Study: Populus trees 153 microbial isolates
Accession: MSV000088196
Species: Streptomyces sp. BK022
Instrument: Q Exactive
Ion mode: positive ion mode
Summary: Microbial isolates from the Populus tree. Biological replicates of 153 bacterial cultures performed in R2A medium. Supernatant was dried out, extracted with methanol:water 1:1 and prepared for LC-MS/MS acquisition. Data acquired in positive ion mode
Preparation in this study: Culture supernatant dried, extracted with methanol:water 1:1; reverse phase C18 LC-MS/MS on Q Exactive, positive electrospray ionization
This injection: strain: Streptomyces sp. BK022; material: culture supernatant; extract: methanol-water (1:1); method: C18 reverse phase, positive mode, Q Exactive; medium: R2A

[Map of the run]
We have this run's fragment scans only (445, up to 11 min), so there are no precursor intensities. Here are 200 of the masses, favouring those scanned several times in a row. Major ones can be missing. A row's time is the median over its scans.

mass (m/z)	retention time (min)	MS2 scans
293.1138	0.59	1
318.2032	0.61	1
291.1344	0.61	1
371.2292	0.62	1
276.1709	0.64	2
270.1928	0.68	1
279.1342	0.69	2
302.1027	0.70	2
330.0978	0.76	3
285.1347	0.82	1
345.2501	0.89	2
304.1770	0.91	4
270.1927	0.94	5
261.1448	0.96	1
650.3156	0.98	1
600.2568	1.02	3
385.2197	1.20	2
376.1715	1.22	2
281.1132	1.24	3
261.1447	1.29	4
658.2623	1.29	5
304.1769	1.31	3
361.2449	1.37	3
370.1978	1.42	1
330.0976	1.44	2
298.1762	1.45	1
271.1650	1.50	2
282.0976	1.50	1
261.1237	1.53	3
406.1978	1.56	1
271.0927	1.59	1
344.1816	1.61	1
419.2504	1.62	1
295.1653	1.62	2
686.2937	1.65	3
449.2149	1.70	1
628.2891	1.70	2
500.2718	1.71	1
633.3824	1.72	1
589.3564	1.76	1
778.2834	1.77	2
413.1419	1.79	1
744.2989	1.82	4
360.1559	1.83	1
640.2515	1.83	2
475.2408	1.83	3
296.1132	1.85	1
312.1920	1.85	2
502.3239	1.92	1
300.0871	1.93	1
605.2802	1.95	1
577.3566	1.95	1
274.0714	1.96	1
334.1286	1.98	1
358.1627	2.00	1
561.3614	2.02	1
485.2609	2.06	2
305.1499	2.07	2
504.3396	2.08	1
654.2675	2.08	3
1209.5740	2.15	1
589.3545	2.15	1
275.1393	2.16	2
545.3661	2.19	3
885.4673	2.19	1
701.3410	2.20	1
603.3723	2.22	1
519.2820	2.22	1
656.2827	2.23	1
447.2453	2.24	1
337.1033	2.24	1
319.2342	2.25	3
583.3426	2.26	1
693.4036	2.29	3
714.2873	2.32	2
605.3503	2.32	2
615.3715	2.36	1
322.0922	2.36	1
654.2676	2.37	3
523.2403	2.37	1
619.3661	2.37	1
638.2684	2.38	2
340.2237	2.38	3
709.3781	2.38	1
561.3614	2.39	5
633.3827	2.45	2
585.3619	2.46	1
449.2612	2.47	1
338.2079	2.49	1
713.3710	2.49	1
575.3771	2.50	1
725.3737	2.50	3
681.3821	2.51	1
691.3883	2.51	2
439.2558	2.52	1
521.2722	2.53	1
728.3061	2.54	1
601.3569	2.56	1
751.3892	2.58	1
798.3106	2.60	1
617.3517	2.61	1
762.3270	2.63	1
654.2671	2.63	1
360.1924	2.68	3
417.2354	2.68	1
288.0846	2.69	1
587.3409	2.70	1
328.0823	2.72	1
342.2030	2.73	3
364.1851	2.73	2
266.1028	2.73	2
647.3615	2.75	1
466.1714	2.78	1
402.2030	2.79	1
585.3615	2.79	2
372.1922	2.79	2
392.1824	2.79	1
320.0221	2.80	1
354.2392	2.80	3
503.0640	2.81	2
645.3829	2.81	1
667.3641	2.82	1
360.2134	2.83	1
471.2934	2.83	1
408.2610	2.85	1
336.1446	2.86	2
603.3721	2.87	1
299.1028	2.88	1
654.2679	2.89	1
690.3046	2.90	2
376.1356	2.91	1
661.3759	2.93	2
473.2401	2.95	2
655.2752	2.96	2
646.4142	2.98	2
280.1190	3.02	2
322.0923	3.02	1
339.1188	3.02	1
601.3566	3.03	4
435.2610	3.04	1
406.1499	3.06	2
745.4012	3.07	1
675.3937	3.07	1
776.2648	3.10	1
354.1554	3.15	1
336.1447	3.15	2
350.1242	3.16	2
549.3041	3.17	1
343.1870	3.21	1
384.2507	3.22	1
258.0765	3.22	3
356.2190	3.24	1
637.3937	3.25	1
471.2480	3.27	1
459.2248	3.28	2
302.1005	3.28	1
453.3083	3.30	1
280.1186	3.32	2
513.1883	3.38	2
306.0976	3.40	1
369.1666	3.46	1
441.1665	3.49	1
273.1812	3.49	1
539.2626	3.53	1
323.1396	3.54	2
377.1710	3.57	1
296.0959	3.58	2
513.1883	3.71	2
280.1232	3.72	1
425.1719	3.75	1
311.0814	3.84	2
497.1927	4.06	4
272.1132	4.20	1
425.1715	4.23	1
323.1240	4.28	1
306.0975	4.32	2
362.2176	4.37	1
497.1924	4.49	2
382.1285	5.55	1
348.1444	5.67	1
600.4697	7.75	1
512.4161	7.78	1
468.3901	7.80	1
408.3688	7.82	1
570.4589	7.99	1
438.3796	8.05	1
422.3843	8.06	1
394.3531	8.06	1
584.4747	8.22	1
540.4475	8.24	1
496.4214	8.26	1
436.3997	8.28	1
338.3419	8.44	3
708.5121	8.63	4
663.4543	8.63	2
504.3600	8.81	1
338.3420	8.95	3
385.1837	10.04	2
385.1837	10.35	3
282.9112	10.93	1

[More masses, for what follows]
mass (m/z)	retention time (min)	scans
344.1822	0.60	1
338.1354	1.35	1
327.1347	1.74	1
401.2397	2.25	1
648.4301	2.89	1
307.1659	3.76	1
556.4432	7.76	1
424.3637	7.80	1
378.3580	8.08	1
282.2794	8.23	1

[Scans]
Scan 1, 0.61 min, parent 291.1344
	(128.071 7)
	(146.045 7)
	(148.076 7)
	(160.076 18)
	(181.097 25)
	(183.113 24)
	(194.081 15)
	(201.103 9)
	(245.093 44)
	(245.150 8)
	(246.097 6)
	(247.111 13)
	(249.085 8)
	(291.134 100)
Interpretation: [M+H]+ of C15H18N2O4; a weak lead is 2-(butanoylamino)-3-(5-hydroxy-1H-indol-3-yl)propanoic acid, CCCC(=O)NC(Cc1c[nH]c2ccc(O)cc12)C(=O)O or something close to it. Confidence 0.50.
Peak assignments: 291.134 C15H19N2O4+ precursor; 245.093 C13H13N2O3+; 201.103 C12H13N2O+; 194.081 C10H12NO3+; 183.113 C9H15N2O2+; 181.097 C9H13N2O2+; 160.076 C10H10NO+; 148.076 C9H10NO+; 146.045 C5H8NO4+; 128.071 C6H10NO2+
Chance of each structure for C15H18N2O4 [M+H]+: 2-(butanoylamino)-3-(5-hydroxy-1H-indol-3-yl)propanoic acid, CCCC(=O)NC(Cc1c[nH]c2ccc(O)cc12)C(=O)O (43%); none of these (57%)

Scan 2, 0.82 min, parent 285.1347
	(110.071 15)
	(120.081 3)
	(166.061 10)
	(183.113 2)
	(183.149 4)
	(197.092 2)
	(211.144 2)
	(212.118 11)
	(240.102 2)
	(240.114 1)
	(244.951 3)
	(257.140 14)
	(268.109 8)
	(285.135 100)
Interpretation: [M+H]+ of C15H16N4O2; a weak lead is CYCLO(-HIS-PHE), O=C1NC(Cc2cnc[nH]2)C(=O)NC1Cc1ccccc1 or something close to it. Confidence 0.64.
Peak assignments: 285.135 C15H17N4O2+ precursor; 268.109 C15H14N3O2+; 257.140 C14H17N4O+; 240.114 C14H14N3O+; 212.118 C13H14N3+; 166.061 C7H8N3O2+; 120.081 C8H10N+; 110.071 C5H8N3+

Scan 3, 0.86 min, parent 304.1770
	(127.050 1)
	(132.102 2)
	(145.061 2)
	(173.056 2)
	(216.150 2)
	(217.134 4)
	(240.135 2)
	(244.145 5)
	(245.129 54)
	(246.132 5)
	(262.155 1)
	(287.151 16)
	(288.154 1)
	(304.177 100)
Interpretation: [M+H]+ of C15H21N5O2; a weak lead is N=C(N)NCCCC1NC(=O)C(Cc2ccccc2)NC1=O or something close to it. Confidence 0.64. Likely class: Carboxylic acids and derivatives.
Peak assignments: 304.177 C15H22N5O2+ precursor; 287.151 C15H19N4O2+; 245.129 C14H17N2O2+; 244.145 C14H18N3O+; 217.134 C13H17N2O+; 132.102 C6H14NO2+

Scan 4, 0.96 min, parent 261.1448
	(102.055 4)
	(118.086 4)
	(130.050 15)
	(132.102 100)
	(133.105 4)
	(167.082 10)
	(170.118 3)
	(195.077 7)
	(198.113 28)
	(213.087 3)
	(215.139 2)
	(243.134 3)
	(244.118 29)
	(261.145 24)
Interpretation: [M+H]+ of C11H20N2O5; a weak lead is gamma-Glutamylleucine, CC(C)CC(NC(=O)CCC(N)C(=O)O)C(=O)O or something close to it. Confidence 0.66. Likely class: Carboxylic acids and derivatives.
Peak assignments: 261.145 C11H21N2O5+ precursor; 244.118 C11H18NO5+; 198.113 C10H16NO3+; 195.077 C9H11N2O3+; 167.082 C8H11N2O2+; 132.102 C6H14NO2+; 130.050 C5H8NO3+; 102.055 C4H8NO2+

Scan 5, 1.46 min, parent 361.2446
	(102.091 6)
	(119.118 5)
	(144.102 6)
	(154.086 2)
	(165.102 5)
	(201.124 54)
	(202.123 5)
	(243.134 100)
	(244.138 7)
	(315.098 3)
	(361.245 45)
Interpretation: Tentatively CC(=O)N(O)CCCCCNC(=O)CCC(=O)N(O)CCCCCN (C16H32N4O5, [M+H]+). Confidence 0.64. Likely class: Fatty Acyls.
Peak assignments: 361.245 C16H33N4O5+ precursor; 243.134 C11H19N2O4+; 202.123 C13H16NO+; 201.124 C9H17N2O3+; 165.102 C9H13N2O+; 144.102 C7H14NO2+; 119.118 C5H15N2O+; 102.091 C5H12NO+
Chance of each structure for C16H32N4O5 [M+H]+: CC(=O)N(O)CCCCCNC(=O)CCC(=O)N(O)CCCCCN (64%); none of these (36%)

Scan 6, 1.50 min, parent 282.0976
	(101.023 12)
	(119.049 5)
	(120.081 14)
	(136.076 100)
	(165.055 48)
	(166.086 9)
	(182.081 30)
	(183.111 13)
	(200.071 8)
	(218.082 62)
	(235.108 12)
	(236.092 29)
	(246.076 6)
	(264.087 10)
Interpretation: Likely O=C(O)CCC(=O)NC(Cc1ccc(O)cc1)C(=O)O (C13H15NO6, [M+H]+). Confidence 0.73. Likely class: Carboxylic acids and derivatives.
Peak assignments: 264.087 C13H14NO5+; 246.076 C13H12NO4+; 236.092 C12H14NO4+; 218.082 C12H12NO3+; 200.071 C12H10NO2+; 182.081 C9H12NO3+ (*NC(Cc1ccc(O)cc1)C(=O)O); 166.086 C9H12NO2+; 165.055 C9H9O3+ (*C(Cc1ccc(O)cc1)C(=O)O); 136.076 C8H10NO+ tyrosine immonium; 120.081 C8H10N+ phenylalanine immonium; 119.049 C8H7O+; 101.023 C4H5O3+ (*C(=O)CCC(=O)O)
Chance of each structure for C13H15NO6 [M+H]+: O=C(O)CCC(=O)NC(Cc1ccc(O)cc1)C(=O)O (73%); none of these (27%)

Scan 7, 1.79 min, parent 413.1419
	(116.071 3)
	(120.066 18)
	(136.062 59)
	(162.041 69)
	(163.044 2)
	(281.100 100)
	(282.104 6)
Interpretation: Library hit: N6-Threonylcarbamoyladenosine; C15H20N6O8; [M+H]+; CC(O)C(NC(=O)Nc1ncnc2c1ncn2C1OC(CO)C(O)C1O)C(=O)O.
Peak assignments: 281.100 C10H13N6O4+ (*n1cnc2c(NC(=O)NC(C(=O)O)C(C)O)ncnc21); 162.041 C6H4N5O+; 136.062 C5H6N5+ protonated adenine; 120.066 C4H10NO3+ (*NC(C(=O)O)C(C)O)

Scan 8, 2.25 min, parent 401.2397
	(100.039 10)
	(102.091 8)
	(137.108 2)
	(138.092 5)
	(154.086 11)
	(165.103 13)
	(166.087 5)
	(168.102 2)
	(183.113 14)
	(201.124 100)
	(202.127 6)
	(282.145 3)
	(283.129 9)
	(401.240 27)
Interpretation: Formula C18H32N4O6, ion [M+H]+. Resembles Bisucaberin (O=C1CCC(=O)N(O)CCCCCNC(=O)CCC(=O)N(O)CCCCCN1) but not peak for peak; possibly an isomer.
Peak assignments: 401.240 C18H33N4O6+ precursor; 283.129 C13H19N2O5+; 201.124 C9H17N2O3+; 183.113 C9H15N2O2+; 168.102 C9H14NO2+; 166.087 C9H12NO2+; 165.103 C9H13N2O+; 154.086 C8H12NO2+; 138.092 C8H12NO+; 137.108 C8H13N2+; 100.039 C4H6NO2+

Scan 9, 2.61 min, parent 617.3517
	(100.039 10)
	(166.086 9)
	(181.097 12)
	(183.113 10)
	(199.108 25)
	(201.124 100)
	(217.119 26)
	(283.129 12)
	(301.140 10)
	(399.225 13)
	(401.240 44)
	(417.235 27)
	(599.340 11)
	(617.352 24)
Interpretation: [M+H]+ of C27H48N6O10; a weak lead is O=C1CCC(=O)N(O)CCCCCNC(=O)CCC(=O)N(O)CCCCCN(O)C(=O)CCC(=O)N(O)CCCCCN1 or something close to it. Confidence 0.52. Likely class: Macrolactams.
Peak assignments: 617.352 C27H49N6O10+ precursor; 599.340 C27H47N6O9+; 417.235 C18H33N4O7+; 301.140 C13H21N2O6+; 283.129 C13H19N2O5+; 217.119 C9H17N2O4+; 201.124 C9H17N2O3+; 199.108 C9H15N2O3+; 183.113 C9H15N2O2+; 181.097 C9H13N2O2+; 166.086 C9H12NO2+; 100.039 C4H6NO2+

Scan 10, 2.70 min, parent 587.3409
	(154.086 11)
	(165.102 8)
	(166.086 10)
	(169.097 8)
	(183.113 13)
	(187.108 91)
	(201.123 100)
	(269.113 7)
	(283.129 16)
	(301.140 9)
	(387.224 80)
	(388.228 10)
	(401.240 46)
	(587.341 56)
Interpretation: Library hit: desmethylenylnocardamine; C26H46N6O9; [M+H]+; O=C1CCC(=O)N(O)CCCCCNC(=O)CCC(=O)N(O)CCCCNC(=O)CCC(=O)N(O)CCCCCN1.
Peak assignments: 587.341 C26H47N6O9+ precursor; 401.240 C18H33N4O6+; 387.224 C17H31N4O6+; 301.140 C13H21N2O6+; 283.129 C13H19N2O5+; 269.113 C12H17N2O5+; 201.123 C9H17N2O3+; 187.108 C8H15N2O3+; 183.113 C9H15N2O2+; 169.097 C8H13N2O2+; 166.086 C9H12NO2+; 165.102 C9H13N2O+; 154.086 C8H12NO2+

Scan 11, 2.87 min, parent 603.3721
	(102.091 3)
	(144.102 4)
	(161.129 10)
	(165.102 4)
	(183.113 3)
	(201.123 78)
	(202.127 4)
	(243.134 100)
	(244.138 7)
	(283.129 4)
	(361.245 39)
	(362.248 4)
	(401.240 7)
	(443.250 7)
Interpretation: [M+H]+ of C27H50N6O9; probably CC(=O)NCCCCCN(O)C(=O)CCC(=O)NCCCCCN(O)C(=O)CCC(=O)NCCCCCN(O)C(C)=O or a near isomer. Confidence 0.73. Likely class: Fatty Acyls.
Peak assignments: 443.250 C20H35N4O7+; 401.240 C18H33N4O6+; 361.245 C16H33N4O5+; 283.129 C13H19N2O5+; 243.134 C11H19N2O4+; 201.123 C9H17N2O3+; 165.102 C9H13N2O+; 161.129 C7H17N2O2+
Chance of each structure for C27H50N6O9 [M+H]+: CC(=O)NCCCCCN(O)C(=O)CCC(=O)NCCCCCN(O)C(=O)CCC(=O)NCCCCCN(O)C(C)=O (19%); none of these (81%)

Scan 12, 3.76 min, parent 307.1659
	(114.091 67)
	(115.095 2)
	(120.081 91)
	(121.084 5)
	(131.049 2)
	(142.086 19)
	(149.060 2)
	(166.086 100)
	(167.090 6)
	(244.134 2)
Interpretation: [M+H]+ of C16H22N2O4; a weak lead is Acetyl-valyl-phenylalanine, CC(=O)NC(C(=O)NC(Cc1ccccc1)C(=O)O)C(C)C or something close to it. Confidence 0.53. Likely class: Carboxylic acids and derivatives.
Peak assignments: 166.086 C9H12NO2+; 142.086 C7H12NO2+; 120.081 C8H10N+; 114.091 C6H12NO+

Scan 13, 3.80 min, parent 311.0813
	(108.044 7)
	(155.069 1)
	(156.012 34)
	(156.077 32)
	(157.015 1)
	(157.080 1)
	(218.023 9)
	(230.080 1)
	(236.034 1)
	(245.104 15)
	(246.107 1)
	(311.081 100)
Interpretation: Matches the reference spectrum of Sulfadimethoxine. Formula C12H14N4O4S, ion [M+H]+, structure COc1cc(NS(=O)(=O)c2ccc(N)cc2)nc(OC)n1.
Peak assignments: 311.081 C12H15N4O4S+ precursor; 245.104 C12H13N4O2+; 218.023 C6H8N3O4S+ (*S(=O)(=O)Nc1cc(OC)nc(OC)n1); 156.077 C6H10N3O2+ (*Nc1cc(OC)nc(OC)n1); 156.012 C6H6NO2S+ (*S(=O)(=O)c1ccc(N)cc1); 108.044 C6H6NO+

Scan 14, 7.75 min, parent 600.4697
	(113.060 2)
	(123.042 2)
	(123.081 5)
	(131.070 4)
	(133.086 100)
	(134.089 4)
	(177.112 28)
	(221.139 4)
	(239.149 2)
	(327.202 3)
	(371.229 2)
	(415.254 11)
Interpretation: [M+NH4]+ of C30H62O10; probably Polidocanol, CCCCCCCCCCCCOCCOCCOCCOCCOCCOCCOCCOCCOCCO or a near isomer. Confidence 0.76.
Peak assignments: 415.254 C18H39O10+; 177.112 C8H17O4+; 133.086 C6H13O3+; 123.081 C8H11O+

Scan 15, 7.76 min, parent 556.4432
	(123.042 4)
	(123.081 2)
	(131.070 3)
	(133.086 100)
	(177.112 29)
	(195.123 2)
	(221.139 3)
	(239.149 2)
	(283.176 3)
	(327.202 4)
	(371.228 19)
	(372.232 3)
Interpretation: [M+NH4]+ of C28H58O9; a weak lead is Octaethylene glycol monododecyl ether, CCCCCCCCCCCCOCCOCCOCCOCCOCCOCCOCCOCCO or something close to it. Confidence 0.68. Likely class: Organooxygen compounds.
Peak assignments: 371.228 C16H35O9+; 177.112 C8H17O4+; 133.086 C6H13O3+

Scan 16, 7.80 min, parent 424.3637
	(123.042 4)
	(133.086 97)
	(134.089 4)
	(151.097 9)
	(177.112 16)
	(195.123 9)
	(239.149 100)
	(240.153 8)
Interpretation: [M+NH4]+ of C22H46O6; probably Laureth-5, CCCCCCCCCCCCOCCOCCOCCOCCOCCO or a near isomer. Confidence 0.79. Likely class: Organooxygen compounds.
Peak assignments: 239.149 C10H23O6+; 195.123 C8H19O5+; 151.097 C6H15O4+
Chance of each structure for C22H46O6 [M+NH4]+: Laureth-5, CCCCCCCCCCCCOCCOCCOCCOCCOCCO (44%); CCCCCCCCCCC(C)OCCOCCOCCOCCOCCO (17%); CCCCCCCCCC(CC)OCCOCCOCCOCCOCCO (4%); CCCCCCCC(CCCC)OCCOCCOCCOCCOCCO (3%); none of these (32%)

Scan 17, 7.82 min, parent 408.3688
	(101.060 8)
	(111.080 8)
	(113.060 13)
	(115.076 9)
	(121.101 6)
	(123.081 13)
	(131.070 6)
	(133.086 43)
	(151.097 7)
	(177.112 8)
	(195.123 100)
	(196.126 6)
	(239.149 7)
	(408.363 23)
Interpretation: [M+NH4]+ of C22H46O5; a weak lead is 2-[2-[2-(2-tetradecoxyethoxy)ethoxy]ethoxy]ethanol, CCCCCCCCCCCCCCOCCOCCOCCOCCO or something close to it. Confidence 0.68.
Peak assignments: 195.123 C8H19O5+; 151.097 C6H15O4+; 131.070 C6H11O3+; 123.081 C8H11O+; 121.101 C9H13+; 115.076 C6H11O2+; 113.060 C6H9O2+; 111.080 C7H11O+; 101.060 C5H9O2+

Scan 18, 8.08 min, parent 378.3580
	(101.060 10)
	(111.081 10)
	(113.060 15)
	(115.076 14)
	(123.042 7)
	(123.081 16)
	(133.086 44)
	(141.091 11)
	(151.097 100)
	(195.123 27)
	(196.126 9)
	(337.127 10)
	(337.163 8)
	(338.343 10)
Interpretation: [M+NH4]+ of C21H44O4; a weak lead is 2-[2-(2-pentadecoxyethoxy)ethoxy]ethanol, CCCCCCCCCCCCCCCOCCOCCOCCO or something close to it. Confidence 0.54.
Peak assignments: 151.097 C6H15O4+; 141.091 C8H13O2+; 123.081 C8H11O+; 115.076 C6H11O2+; 113.060 C6H9O2+; 111.081 C7H11O+; 101.060 C5H9O2+

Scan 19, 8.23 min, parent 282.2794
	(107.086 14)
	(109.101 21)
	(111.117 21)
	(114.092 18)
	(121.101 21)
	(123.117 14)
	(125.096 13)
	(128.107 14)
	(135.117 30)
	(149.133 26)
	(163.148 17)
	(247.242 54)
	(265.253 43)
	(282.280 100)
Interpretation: Tentatively the lipid FA 18:1 amide (C18H35NO, [M+H]+). Confidence 0.52.
Peak assignments: 282.280 C18H36NO+ precursor; 265.253 C18H33O+; 247.242 C18H31+; 149.133 C11H17+; 135.117 C10H15+; 128.107 C7H14NO+; 125.096 C8H13O+; 123.117 C9H15+; 121.101 C9H13+; 114.092 C6H12NO+; 111.117 C8H15+; 109.101 C8H13+; 107.086 C8H11+

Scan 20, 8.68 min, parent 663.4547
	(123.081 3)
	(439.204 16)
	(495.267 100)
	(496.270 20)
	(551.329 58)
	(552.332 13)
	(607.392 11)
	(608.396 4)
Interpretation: Likely Tris(2,4-di-tert-butylphenyl)phosphate, CC(C)(C)c1ccc(OP(=O)(Oc2ccc(C(C)(C)C)cc2C(C)(C)C)Oc2ccc(C(C)(C)C)cc2C(C)(C)C)c(C(C)(C)C)c1 (C42H63O4P, [M+H]+). Confidence 0.83. Likely class: Organic phosphoric acids and derivatives.
Peak assignments: 607.392 C38H56O4P+; 551.329 C34H48O4P+; 495.267 C30H40O4P+; 439.204 C26H32O4P+
Chance of each structure for C42H63O4P [M+H]+: Tris(2,4-di-tert-butylphenyl)phosphate, CC(C)(C)c1ccc(OP(=O)(Oc2ccc(C(C)(C)C)cc2C(C)(C)C)Oc2ccc(C(C)(C)C)cc2C(C)(C)C)c(C(C)(C)C)c1 (83%); none of these (17%)

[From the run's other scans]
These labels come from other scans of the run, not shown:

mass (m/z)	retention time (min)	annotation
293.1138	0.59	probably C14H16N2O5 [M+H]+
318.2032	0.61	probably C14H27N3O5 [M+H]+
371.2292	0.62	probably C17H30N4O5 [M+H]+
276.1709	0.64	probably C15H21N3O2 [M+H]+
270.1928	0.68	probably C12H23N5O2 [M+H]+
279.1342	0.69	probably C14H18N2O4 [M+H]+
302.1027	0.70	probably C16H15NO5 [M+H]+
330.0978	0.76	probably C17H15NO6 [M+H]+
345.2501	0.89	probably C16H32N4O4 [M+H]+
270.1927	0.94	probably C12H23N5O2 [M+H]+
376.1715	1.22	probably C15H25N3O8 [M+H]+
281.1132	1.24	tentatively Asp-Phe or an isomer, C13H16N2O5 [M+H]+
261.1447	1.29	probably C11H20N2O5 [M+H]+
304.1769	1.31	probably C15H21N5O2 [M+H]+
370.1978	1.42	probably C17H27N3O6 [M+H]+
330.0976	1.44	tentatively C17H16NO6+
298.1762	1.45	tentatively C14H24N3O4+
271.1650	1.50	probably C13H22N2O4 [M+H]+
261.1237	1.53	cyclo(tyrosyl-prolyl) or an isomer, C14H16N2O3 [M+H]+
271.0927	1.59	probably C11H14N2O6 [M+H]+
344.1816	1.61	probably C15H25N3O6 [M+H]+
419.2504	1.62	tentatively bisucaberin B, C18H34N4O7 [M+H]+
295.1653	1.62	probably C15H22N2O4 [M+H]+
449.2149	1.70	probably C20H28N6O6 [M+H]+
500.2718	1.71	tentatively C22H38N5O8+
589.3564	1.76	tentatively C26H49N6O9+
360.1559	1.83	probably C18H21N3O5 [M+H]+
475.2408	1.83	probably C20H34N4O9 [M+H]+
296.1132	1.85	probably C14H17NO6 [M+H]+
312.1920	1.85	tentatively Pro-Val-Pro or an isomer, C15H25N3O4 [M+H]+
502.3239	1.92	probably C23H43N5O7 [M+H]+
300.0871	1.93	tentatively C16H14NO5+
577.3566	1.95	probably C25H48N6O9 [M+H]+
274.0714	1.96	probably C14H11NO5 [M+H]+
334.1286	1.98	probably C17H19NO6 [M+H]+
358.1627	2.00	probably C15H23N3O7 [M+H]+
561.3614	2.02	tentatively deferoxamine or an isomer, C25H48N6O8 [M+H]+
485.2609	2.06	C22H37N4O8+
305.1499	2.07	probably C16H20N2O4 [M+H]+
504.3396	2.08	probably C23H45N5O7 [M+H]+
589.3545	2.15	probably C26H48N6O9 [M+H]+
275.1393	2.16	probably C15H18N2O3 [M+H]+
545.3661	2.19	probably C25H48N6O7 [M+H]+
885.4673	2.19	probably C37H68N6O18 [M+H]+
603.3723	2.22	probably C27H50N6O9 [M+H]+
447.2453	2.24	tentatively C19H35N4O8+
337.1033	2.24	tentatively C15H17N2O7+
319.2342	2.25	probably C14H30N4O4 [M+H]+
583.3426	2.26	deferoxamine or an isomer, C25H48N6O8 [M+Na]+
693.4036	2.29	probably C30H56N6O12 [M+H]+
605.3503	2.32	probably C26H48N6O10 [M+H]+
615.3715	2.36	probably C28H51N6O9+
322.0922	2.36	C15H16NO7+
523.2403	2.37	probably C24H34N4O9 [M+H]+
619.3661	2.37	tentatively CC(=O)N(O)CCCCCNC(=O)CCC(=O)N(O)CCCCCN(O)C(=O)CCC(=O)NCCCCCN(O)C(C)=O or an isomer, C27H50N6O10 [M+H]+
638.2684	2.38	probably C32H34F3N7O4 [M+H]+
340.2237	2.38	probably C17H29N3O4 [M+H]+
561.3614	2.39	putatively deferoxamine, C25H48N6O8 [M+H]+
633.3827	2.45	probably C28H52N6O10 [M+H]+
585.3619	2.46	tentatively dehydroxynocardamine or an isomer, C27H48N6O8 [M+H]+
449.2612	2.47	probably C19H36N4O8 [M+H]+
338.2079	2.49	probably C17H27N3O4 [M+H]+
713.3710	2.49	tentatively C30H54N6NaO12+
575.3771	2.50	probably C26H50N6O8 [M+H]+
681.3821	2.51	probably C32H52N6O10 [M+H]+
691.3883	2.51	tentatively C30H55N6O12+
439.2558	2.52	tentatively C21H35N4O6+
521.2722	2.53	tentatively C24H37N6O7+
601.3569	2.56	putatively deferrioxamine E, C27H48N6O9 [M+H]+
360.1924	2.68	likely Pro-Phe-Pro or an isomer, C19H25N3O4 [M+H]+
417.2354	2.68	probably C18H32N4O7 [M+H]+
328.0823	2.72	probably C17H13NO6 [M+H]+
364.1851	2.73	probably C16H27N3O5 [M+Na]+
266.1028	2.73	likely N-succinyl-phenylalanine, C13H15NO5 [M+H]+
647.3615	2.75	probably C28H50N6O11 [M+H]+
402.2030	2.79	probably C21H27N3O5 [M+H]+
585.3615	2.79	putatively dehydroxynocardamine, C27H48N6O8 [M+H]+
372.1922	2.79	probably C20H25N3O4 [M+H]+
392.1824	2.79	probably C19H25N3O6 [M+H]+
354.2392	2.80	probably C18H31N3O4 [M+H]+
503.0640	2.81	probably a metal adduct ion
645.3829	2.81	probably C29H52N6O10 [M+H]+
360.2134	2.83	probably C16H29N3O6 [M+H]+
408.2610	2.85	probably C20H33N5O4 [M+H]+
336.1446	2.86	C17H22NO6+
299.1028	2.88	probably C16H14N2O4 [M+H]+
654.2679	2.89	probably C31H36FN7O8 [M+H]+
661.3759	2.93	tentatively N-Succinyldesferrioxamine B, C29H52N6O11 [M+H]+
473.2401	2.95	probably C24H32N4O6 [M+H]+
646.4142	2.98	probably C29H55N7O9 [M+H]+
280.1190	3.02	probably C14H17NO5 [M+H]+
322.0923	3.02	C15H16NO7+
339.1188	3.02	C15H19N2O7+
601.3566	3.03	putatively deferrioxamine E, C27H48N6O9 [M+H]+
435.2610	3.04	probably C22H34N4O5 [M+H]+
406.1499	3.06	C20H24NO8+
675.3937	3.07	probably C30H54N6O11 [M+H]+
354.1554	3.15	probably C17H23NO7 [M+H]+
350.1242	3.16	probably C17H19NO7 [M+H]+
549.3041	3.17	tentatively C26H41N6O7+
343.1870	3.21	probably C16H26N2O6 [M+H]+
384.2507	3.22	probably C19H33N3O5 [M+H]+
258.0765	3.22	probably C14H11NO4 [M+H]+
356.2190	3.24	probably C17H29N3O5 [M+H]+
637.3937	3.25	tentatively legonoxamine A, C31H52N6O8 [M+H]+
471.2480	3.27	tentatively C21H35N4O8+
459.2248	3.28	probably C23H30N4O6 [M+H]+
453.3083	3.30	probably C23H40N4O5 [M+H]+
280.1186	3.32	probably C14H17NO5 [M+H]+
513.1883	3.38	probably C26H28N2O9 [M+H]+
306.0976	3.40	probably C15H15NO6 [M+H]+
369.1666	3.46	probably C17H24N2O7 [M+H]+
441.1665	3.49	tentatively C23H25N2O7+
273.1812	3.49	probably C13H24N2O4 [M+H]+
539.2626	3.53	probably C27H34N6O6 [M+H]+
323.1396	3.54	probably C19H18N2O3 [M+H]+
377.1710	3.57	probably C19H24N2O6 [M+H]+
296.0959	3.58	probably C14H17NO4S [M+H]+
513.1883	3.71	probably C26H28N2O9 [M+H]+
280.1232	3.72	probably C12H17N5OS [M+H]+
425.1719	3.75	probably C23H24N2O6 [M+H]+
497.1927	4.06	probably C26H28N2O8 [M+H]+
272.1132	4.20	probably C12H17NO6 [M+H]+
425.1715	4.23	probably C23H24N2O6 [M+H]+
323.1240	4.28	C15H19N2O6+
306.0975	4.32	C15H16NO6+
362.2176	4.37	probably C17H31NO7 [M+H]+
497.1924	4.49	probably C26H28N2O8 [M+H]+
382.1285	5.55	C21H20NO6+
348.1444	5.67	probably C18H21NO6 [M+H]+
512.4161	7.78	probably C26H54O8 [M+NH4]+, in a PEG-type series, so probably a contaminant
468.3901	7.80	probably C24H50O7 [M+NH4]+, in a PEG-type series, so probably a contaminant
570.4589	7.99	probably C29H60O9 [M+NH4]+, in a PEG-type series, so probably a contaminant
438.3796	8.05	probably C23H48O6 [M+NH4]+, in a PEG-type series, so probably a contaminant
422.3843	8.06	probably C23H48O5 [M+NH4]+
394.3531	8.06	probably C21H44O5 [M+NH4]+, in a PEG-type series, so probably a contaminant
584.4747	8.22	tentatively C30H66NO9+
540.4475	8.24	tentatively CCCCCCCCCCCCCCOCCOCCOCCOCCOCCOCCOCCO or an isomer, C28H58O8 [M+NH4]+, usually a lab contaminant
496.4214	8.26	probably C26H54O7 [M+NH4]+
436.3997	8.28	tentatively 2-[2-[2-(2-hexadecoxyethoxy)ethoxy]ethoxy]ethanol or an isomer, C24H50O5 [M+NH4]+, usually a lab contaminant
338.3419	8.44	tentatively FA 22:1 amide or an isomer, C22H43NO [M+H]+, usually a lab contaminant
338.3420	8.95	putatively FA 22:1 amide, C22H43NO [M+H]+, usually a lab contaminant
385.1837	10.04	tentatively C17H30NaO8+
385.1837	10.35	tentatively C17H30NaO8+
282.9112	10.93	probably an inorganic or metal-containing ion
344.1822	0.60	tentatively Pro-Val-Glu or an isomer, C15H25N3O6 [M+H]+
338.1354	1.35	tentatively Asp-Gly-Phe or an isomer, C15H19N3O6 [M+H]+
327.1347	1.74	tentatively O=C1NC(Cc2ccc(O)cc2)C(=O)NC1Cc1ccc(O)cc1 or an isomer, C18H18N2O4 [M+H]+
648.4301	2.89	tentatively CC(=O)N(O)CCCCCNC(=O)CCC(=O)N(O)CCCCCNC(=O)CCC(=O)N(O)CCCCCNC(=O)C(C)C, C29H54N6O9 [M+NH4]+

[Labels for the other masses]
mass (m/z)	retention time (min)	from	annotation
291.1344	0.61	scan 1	tentatively 2-(butanoylamino)-3-(5-hydroxy-1H-indol-3-yl)propanoic acid or an isomer, C15H18N2O4 [M+H]+
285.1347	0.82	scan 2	tentatively CYCLO(-HIS-PHE) or an isomer, C15H16N4O2 [M+H]+
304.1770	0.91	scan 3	tentatively N=C(N)NCCCC1NC(=O)C(Cc2ccccc2)NC1=O or an isomer, C15H21N5O2 [M+H]+
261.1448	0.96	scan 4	tentatively gamma-Glutamylleucine or an isomer, C11H20N2O5 [M+H]+
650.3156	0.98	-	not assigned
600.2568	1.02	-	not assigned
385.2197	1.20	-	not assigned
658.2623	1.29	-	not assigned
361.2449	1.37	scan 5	tentatively CC(=O)N(O)CCCCCNC(=O)CCC(=O)N(O)CCCCCN, C16H32N4O5 [M+H]+
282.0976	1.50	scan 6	likely O=C(O)CCC(=O)NC(Cc1ccc(O)cc1)C(=O)O, C13H15NO6 [M+H]+
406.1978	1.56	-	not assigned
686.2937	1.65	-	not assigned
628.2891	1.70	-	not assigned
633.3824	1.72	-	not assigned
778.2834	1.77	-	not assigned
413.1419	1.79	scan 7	putatively N6-Threonylcarbamoyladenosine, C15H20N6O8 [M+H]+
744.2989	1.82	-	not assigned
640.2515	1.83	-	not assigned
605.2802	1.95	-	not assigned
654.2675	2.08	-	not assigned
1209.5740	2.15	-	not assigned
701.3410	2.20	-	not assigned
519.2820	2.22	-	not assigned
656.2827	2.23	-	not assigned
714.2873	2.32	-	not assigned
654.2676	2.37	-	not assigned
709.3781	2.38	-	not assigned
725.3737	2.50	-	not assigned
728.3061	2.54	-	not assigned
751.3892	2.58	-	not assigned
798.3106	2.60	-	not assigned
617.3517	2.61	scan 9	tentatively O=C1CCC(=O)N(O)CCCCCNC(=O)CCC(=O)N(O)CCCCCN(O)C(=O)CCC(=O)N(O)CCCCCN1 or an isomer, C27H48N6O10 [M+H]+
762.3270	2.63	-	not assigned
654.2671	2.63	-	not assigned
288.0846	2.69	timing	probably [M+Na]+ of the molecule that gives 266.1028 (likely N-succinyl-phenylalanine)
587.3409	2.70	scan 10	putatively desmethylenylnocardamine, C26H46N6O9 [M+H]+
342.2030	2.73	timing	probably [M+H]+ of the molecule that gives 364.1851 (C16H27N3O5)
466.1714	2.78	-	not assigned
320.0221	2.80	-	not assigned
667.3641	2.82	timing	probably [M+Na]+ of the molecule that gives 645.3829 (C29H52N6O10)
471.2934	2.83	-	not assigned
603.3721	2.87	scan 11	likely CC(=O)NCCCCCN(O)C(=O)CCC(=O)NCCCCCN(O)C(=O)CCC(=O)NCCCCCN(O)C(C)=O or an isomer, C27H50N6O9 [M+H]+
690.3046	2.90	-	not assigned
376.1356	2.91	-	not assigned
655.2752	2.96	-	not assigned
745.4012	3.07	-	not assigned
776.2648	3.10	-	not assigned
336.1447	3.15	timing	probably [M+H-H2O]+ of the molecule that gives 354.1554 (C17H23NO7)
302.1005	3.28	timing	probably [M+Na]+ of the molecule that gives 280.1186 (C14H17NO5)
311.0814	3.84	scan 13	putatively Sulfadimethoxine, C12H14N4O4S [M+H]+, often an added standard
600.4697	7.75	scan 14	likely Polidocanol or an isomer, C30H62O10 [M+NH4]+, usually a lab contaminant
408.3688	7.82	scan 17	tentatively 2-[2-[2-(2-tetradecoxyethoxy)ethoxy]ethoxy]ethanol or an isomer, C22H46O5 [M+NH4]+, usually a lab contaminant
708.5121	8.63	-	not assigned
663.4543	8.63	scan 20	likely Tris(2,4-di-tert-butylphenyl)phosphate, C42H63O4P [M+H]+, usually a lab contaminant
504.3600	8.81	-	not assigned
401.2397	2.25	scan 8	tentatively Bisucaberin or an isomer, C18H32N4O6 [M+H]+
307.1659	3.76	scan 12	tentatively Acetyl-valyl-phenylalanine or an isomer, C16H22N2O4 [M+H]+
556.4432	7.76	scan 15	tentatively Octaethylene glycol monododecyl ether or an isomer, C28H58O9 [M+NH4]+, usually a lab contaminant
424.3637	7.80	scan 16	likely Laureth-5 or an isomer, C22H46O6 [M+NH4]+, usually a lab contaminant
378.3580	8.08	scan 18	tentatively 2-[2-(2-pentadecoxyethoxy)ethoxy]ethanol or an isomer, C21H44O4 [M+NH4]+, usually a lab contaminant
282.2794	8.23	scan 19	tentatively FA 18:1 amide, C18H35NO [M+H]+, usually a lab contaminant

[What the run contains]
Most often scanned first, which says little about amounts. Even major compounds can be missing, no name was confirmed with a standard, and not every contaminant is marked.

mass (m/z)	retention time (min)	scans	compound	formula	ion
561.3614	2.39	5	putatively deferoxamine	C25H48N6O8	[M+H]+
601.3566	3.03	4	putatively deferrioxamine E	C27H48N6O9	[M+H]+
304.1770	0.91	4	tentatively N=C(N)NCCCC1NC(=O)C(Cc2ccccc2)NC1=O or an isomer	C15H21N5O2	[M+H]+
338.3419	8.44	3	tentatively FA 22:1 amide or an isomer, usually a lab contaminant	C22H43NO	[M+H]+
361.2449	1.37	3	tentatively CC(=O)N(O)CCCCCNC(=O)CCC(=O)N(O)CCCCCN	C16H32N4O5	[M+H]+
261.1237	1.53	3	cyclo(tyrosyl-prolyl) or an isomer	C14H16N2O3	[M+H]+
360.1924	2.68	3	likely Pro-Phe-Pro or an isomer	C19H25N3O4	[M+H]+
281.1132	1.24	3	tentatively Asp-Phe or an isomer	C13H16N2O5	[M+H]+
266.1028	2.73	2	likely N-succinyl-phenylalanine	C13H15NO5	[M+H]+
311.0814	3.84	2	putatively Sulfadimethoxine, often an added standard	C12H14N4O4S	[M+H]+
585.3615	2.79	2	putatively dehydroxynocardamine	C27H48N6O8	[M+H]+
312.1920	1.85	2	tentatively Pro-Val-Pro or an isomer	C15H25N3O4	[M+H]+
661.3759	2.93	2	tentatively N-Succinyldesferrioxamine B	C29H52N6O11	[M+H]+
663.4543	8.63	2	likely Tris(2,4-di-tert-butylphenyl)phosphate, usually a lab contaminant	C42H63O4P	[M+H]+
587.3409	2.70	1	putatively desmethylenylnocardamine	C26H46N6O9	[M+H]+
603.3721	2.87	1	likely CC(=O)NCCCCCN(O)C(=O)CCC(=O)NCCCCCN(O)C(=O)CCC(=O)NCCCCCN(O)C(C)=O or an isomer	C27H50N6O9	[M+H]+
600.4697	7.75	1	likely Polidocanol or an isomer, usually a lab contaminant	C30H62O10	[M+NH4]+
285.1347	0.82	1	tentatively CYCLO(-HIS-PHE) or an isomer	C15H16N4O2	[M+H]+
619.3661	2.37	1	tentatively CC(=O)N(O)CCCCCNC(=O)CCC(=O)N(O)CCCCCN(O)C(=O)CCC(=O)NCCCCCN(O)C(C)=O or an isomer	C27H50N6O10	[M+H]+
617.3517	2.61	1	tentatively O=C1CCC(=O)N(O)CCCCCNC(=O)CCC(=O)N(O)CCCCCN(O)C(=O)CCC(=O)N(O)CCCCCN1 or an isomer	C27H48N6O10	[M+H]+
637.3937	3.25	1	tentatively legonoxamine A	C31H52N6O8	[M+H]+
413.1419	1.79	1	putatively N6-Threonylcarbamoyladenosine	C15H20N6O8	[M+H]+
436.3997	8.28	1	tentatively 2-[2-[2-(2-hexadecoxyethoxy)ethoxy]ethoxy]ethanol or an isomer, usually a lab contaminant	C24H50O5	[M+NH4]+
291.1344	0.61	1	tentatively 2-(butanoylamino)-3-(5-hydroxy-1H-indol-3-yl)propanoic acid or an isomer	C15H18N2O4	[M+H]+
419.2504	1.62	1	tentatively bisucaberin B	C18H34N4O7	[M+H]+
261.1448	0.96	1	tentatively gamma-Glutamylleucine or an isomer	C11H20N2O5	[M+H]+
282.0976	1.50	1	likely O=C(O)CCC(=O)NC(Cc1ccc(O)cc1)C(=O)O	C13H15NO6	[M+H]+
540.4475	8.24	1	tentatively CCCCCCCCCCCCCCOCCOCCOCCOCCOCCOCCOCCO or an isomer, usually a lab contaminant	C28H58O8	[M+NH4]+
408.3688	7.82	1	tentatively 2-[2-[2-(2-tetradecoxyethoxy)ethoxy]ethoxy]ethanol or an isomer, usually a lab contaminant	C22H46O5	[M+NH4]+
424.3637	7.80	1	likely Laureth-5 or an isomer, usually a lab contaminant	C22H46O6	[M+NH4]+
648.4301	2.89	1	tentatively CC(=O)N(O)CCCCCNC(=O)CCC(=O)N(O)CCCCCNC(=O)CCC(=O)N(O)CCCCCNC(=O)C(C)C	C29H54N6O9	[M+NH4]+
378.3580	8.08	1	tentatively 2-[2-(2-pentadecoxyethoxy)ethoxy]ethanol or an isomer, usually a lab contaminant	C21H44O4	[M+NH4]+
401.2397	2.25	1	tentatively Bisucaberin or an isomer	C18H32N4O6	[M+H]+
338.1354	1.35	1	tentatively Asp-Gly-Phe or an isomer	C15H19N3O6	[M+H]+
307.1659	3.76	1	tentatively Acetyl-valyl-phenylalanine or an isomer	C16H22N2O4	[M+H]+
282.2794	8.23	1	tentatively FA 18:1 amide, usually a lab contaminant	C18H35NO	[M+H]+
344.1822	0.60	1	tentatively Pro-Val-Glu or an isomer	C15H25N3O6	[M+H]+
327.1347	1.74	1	tentatively O=C1NC(Cc2ccc(O)cc2)C(=O)NC1Cc1ccc(O)cc1 or an isomer	C18H18N2O4	[M+H]+
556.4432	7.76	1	tentatively Octaethylene glycol monododecyl ether or an isomer, usually a lab contaminant	C28H58O9	[M+NH4]+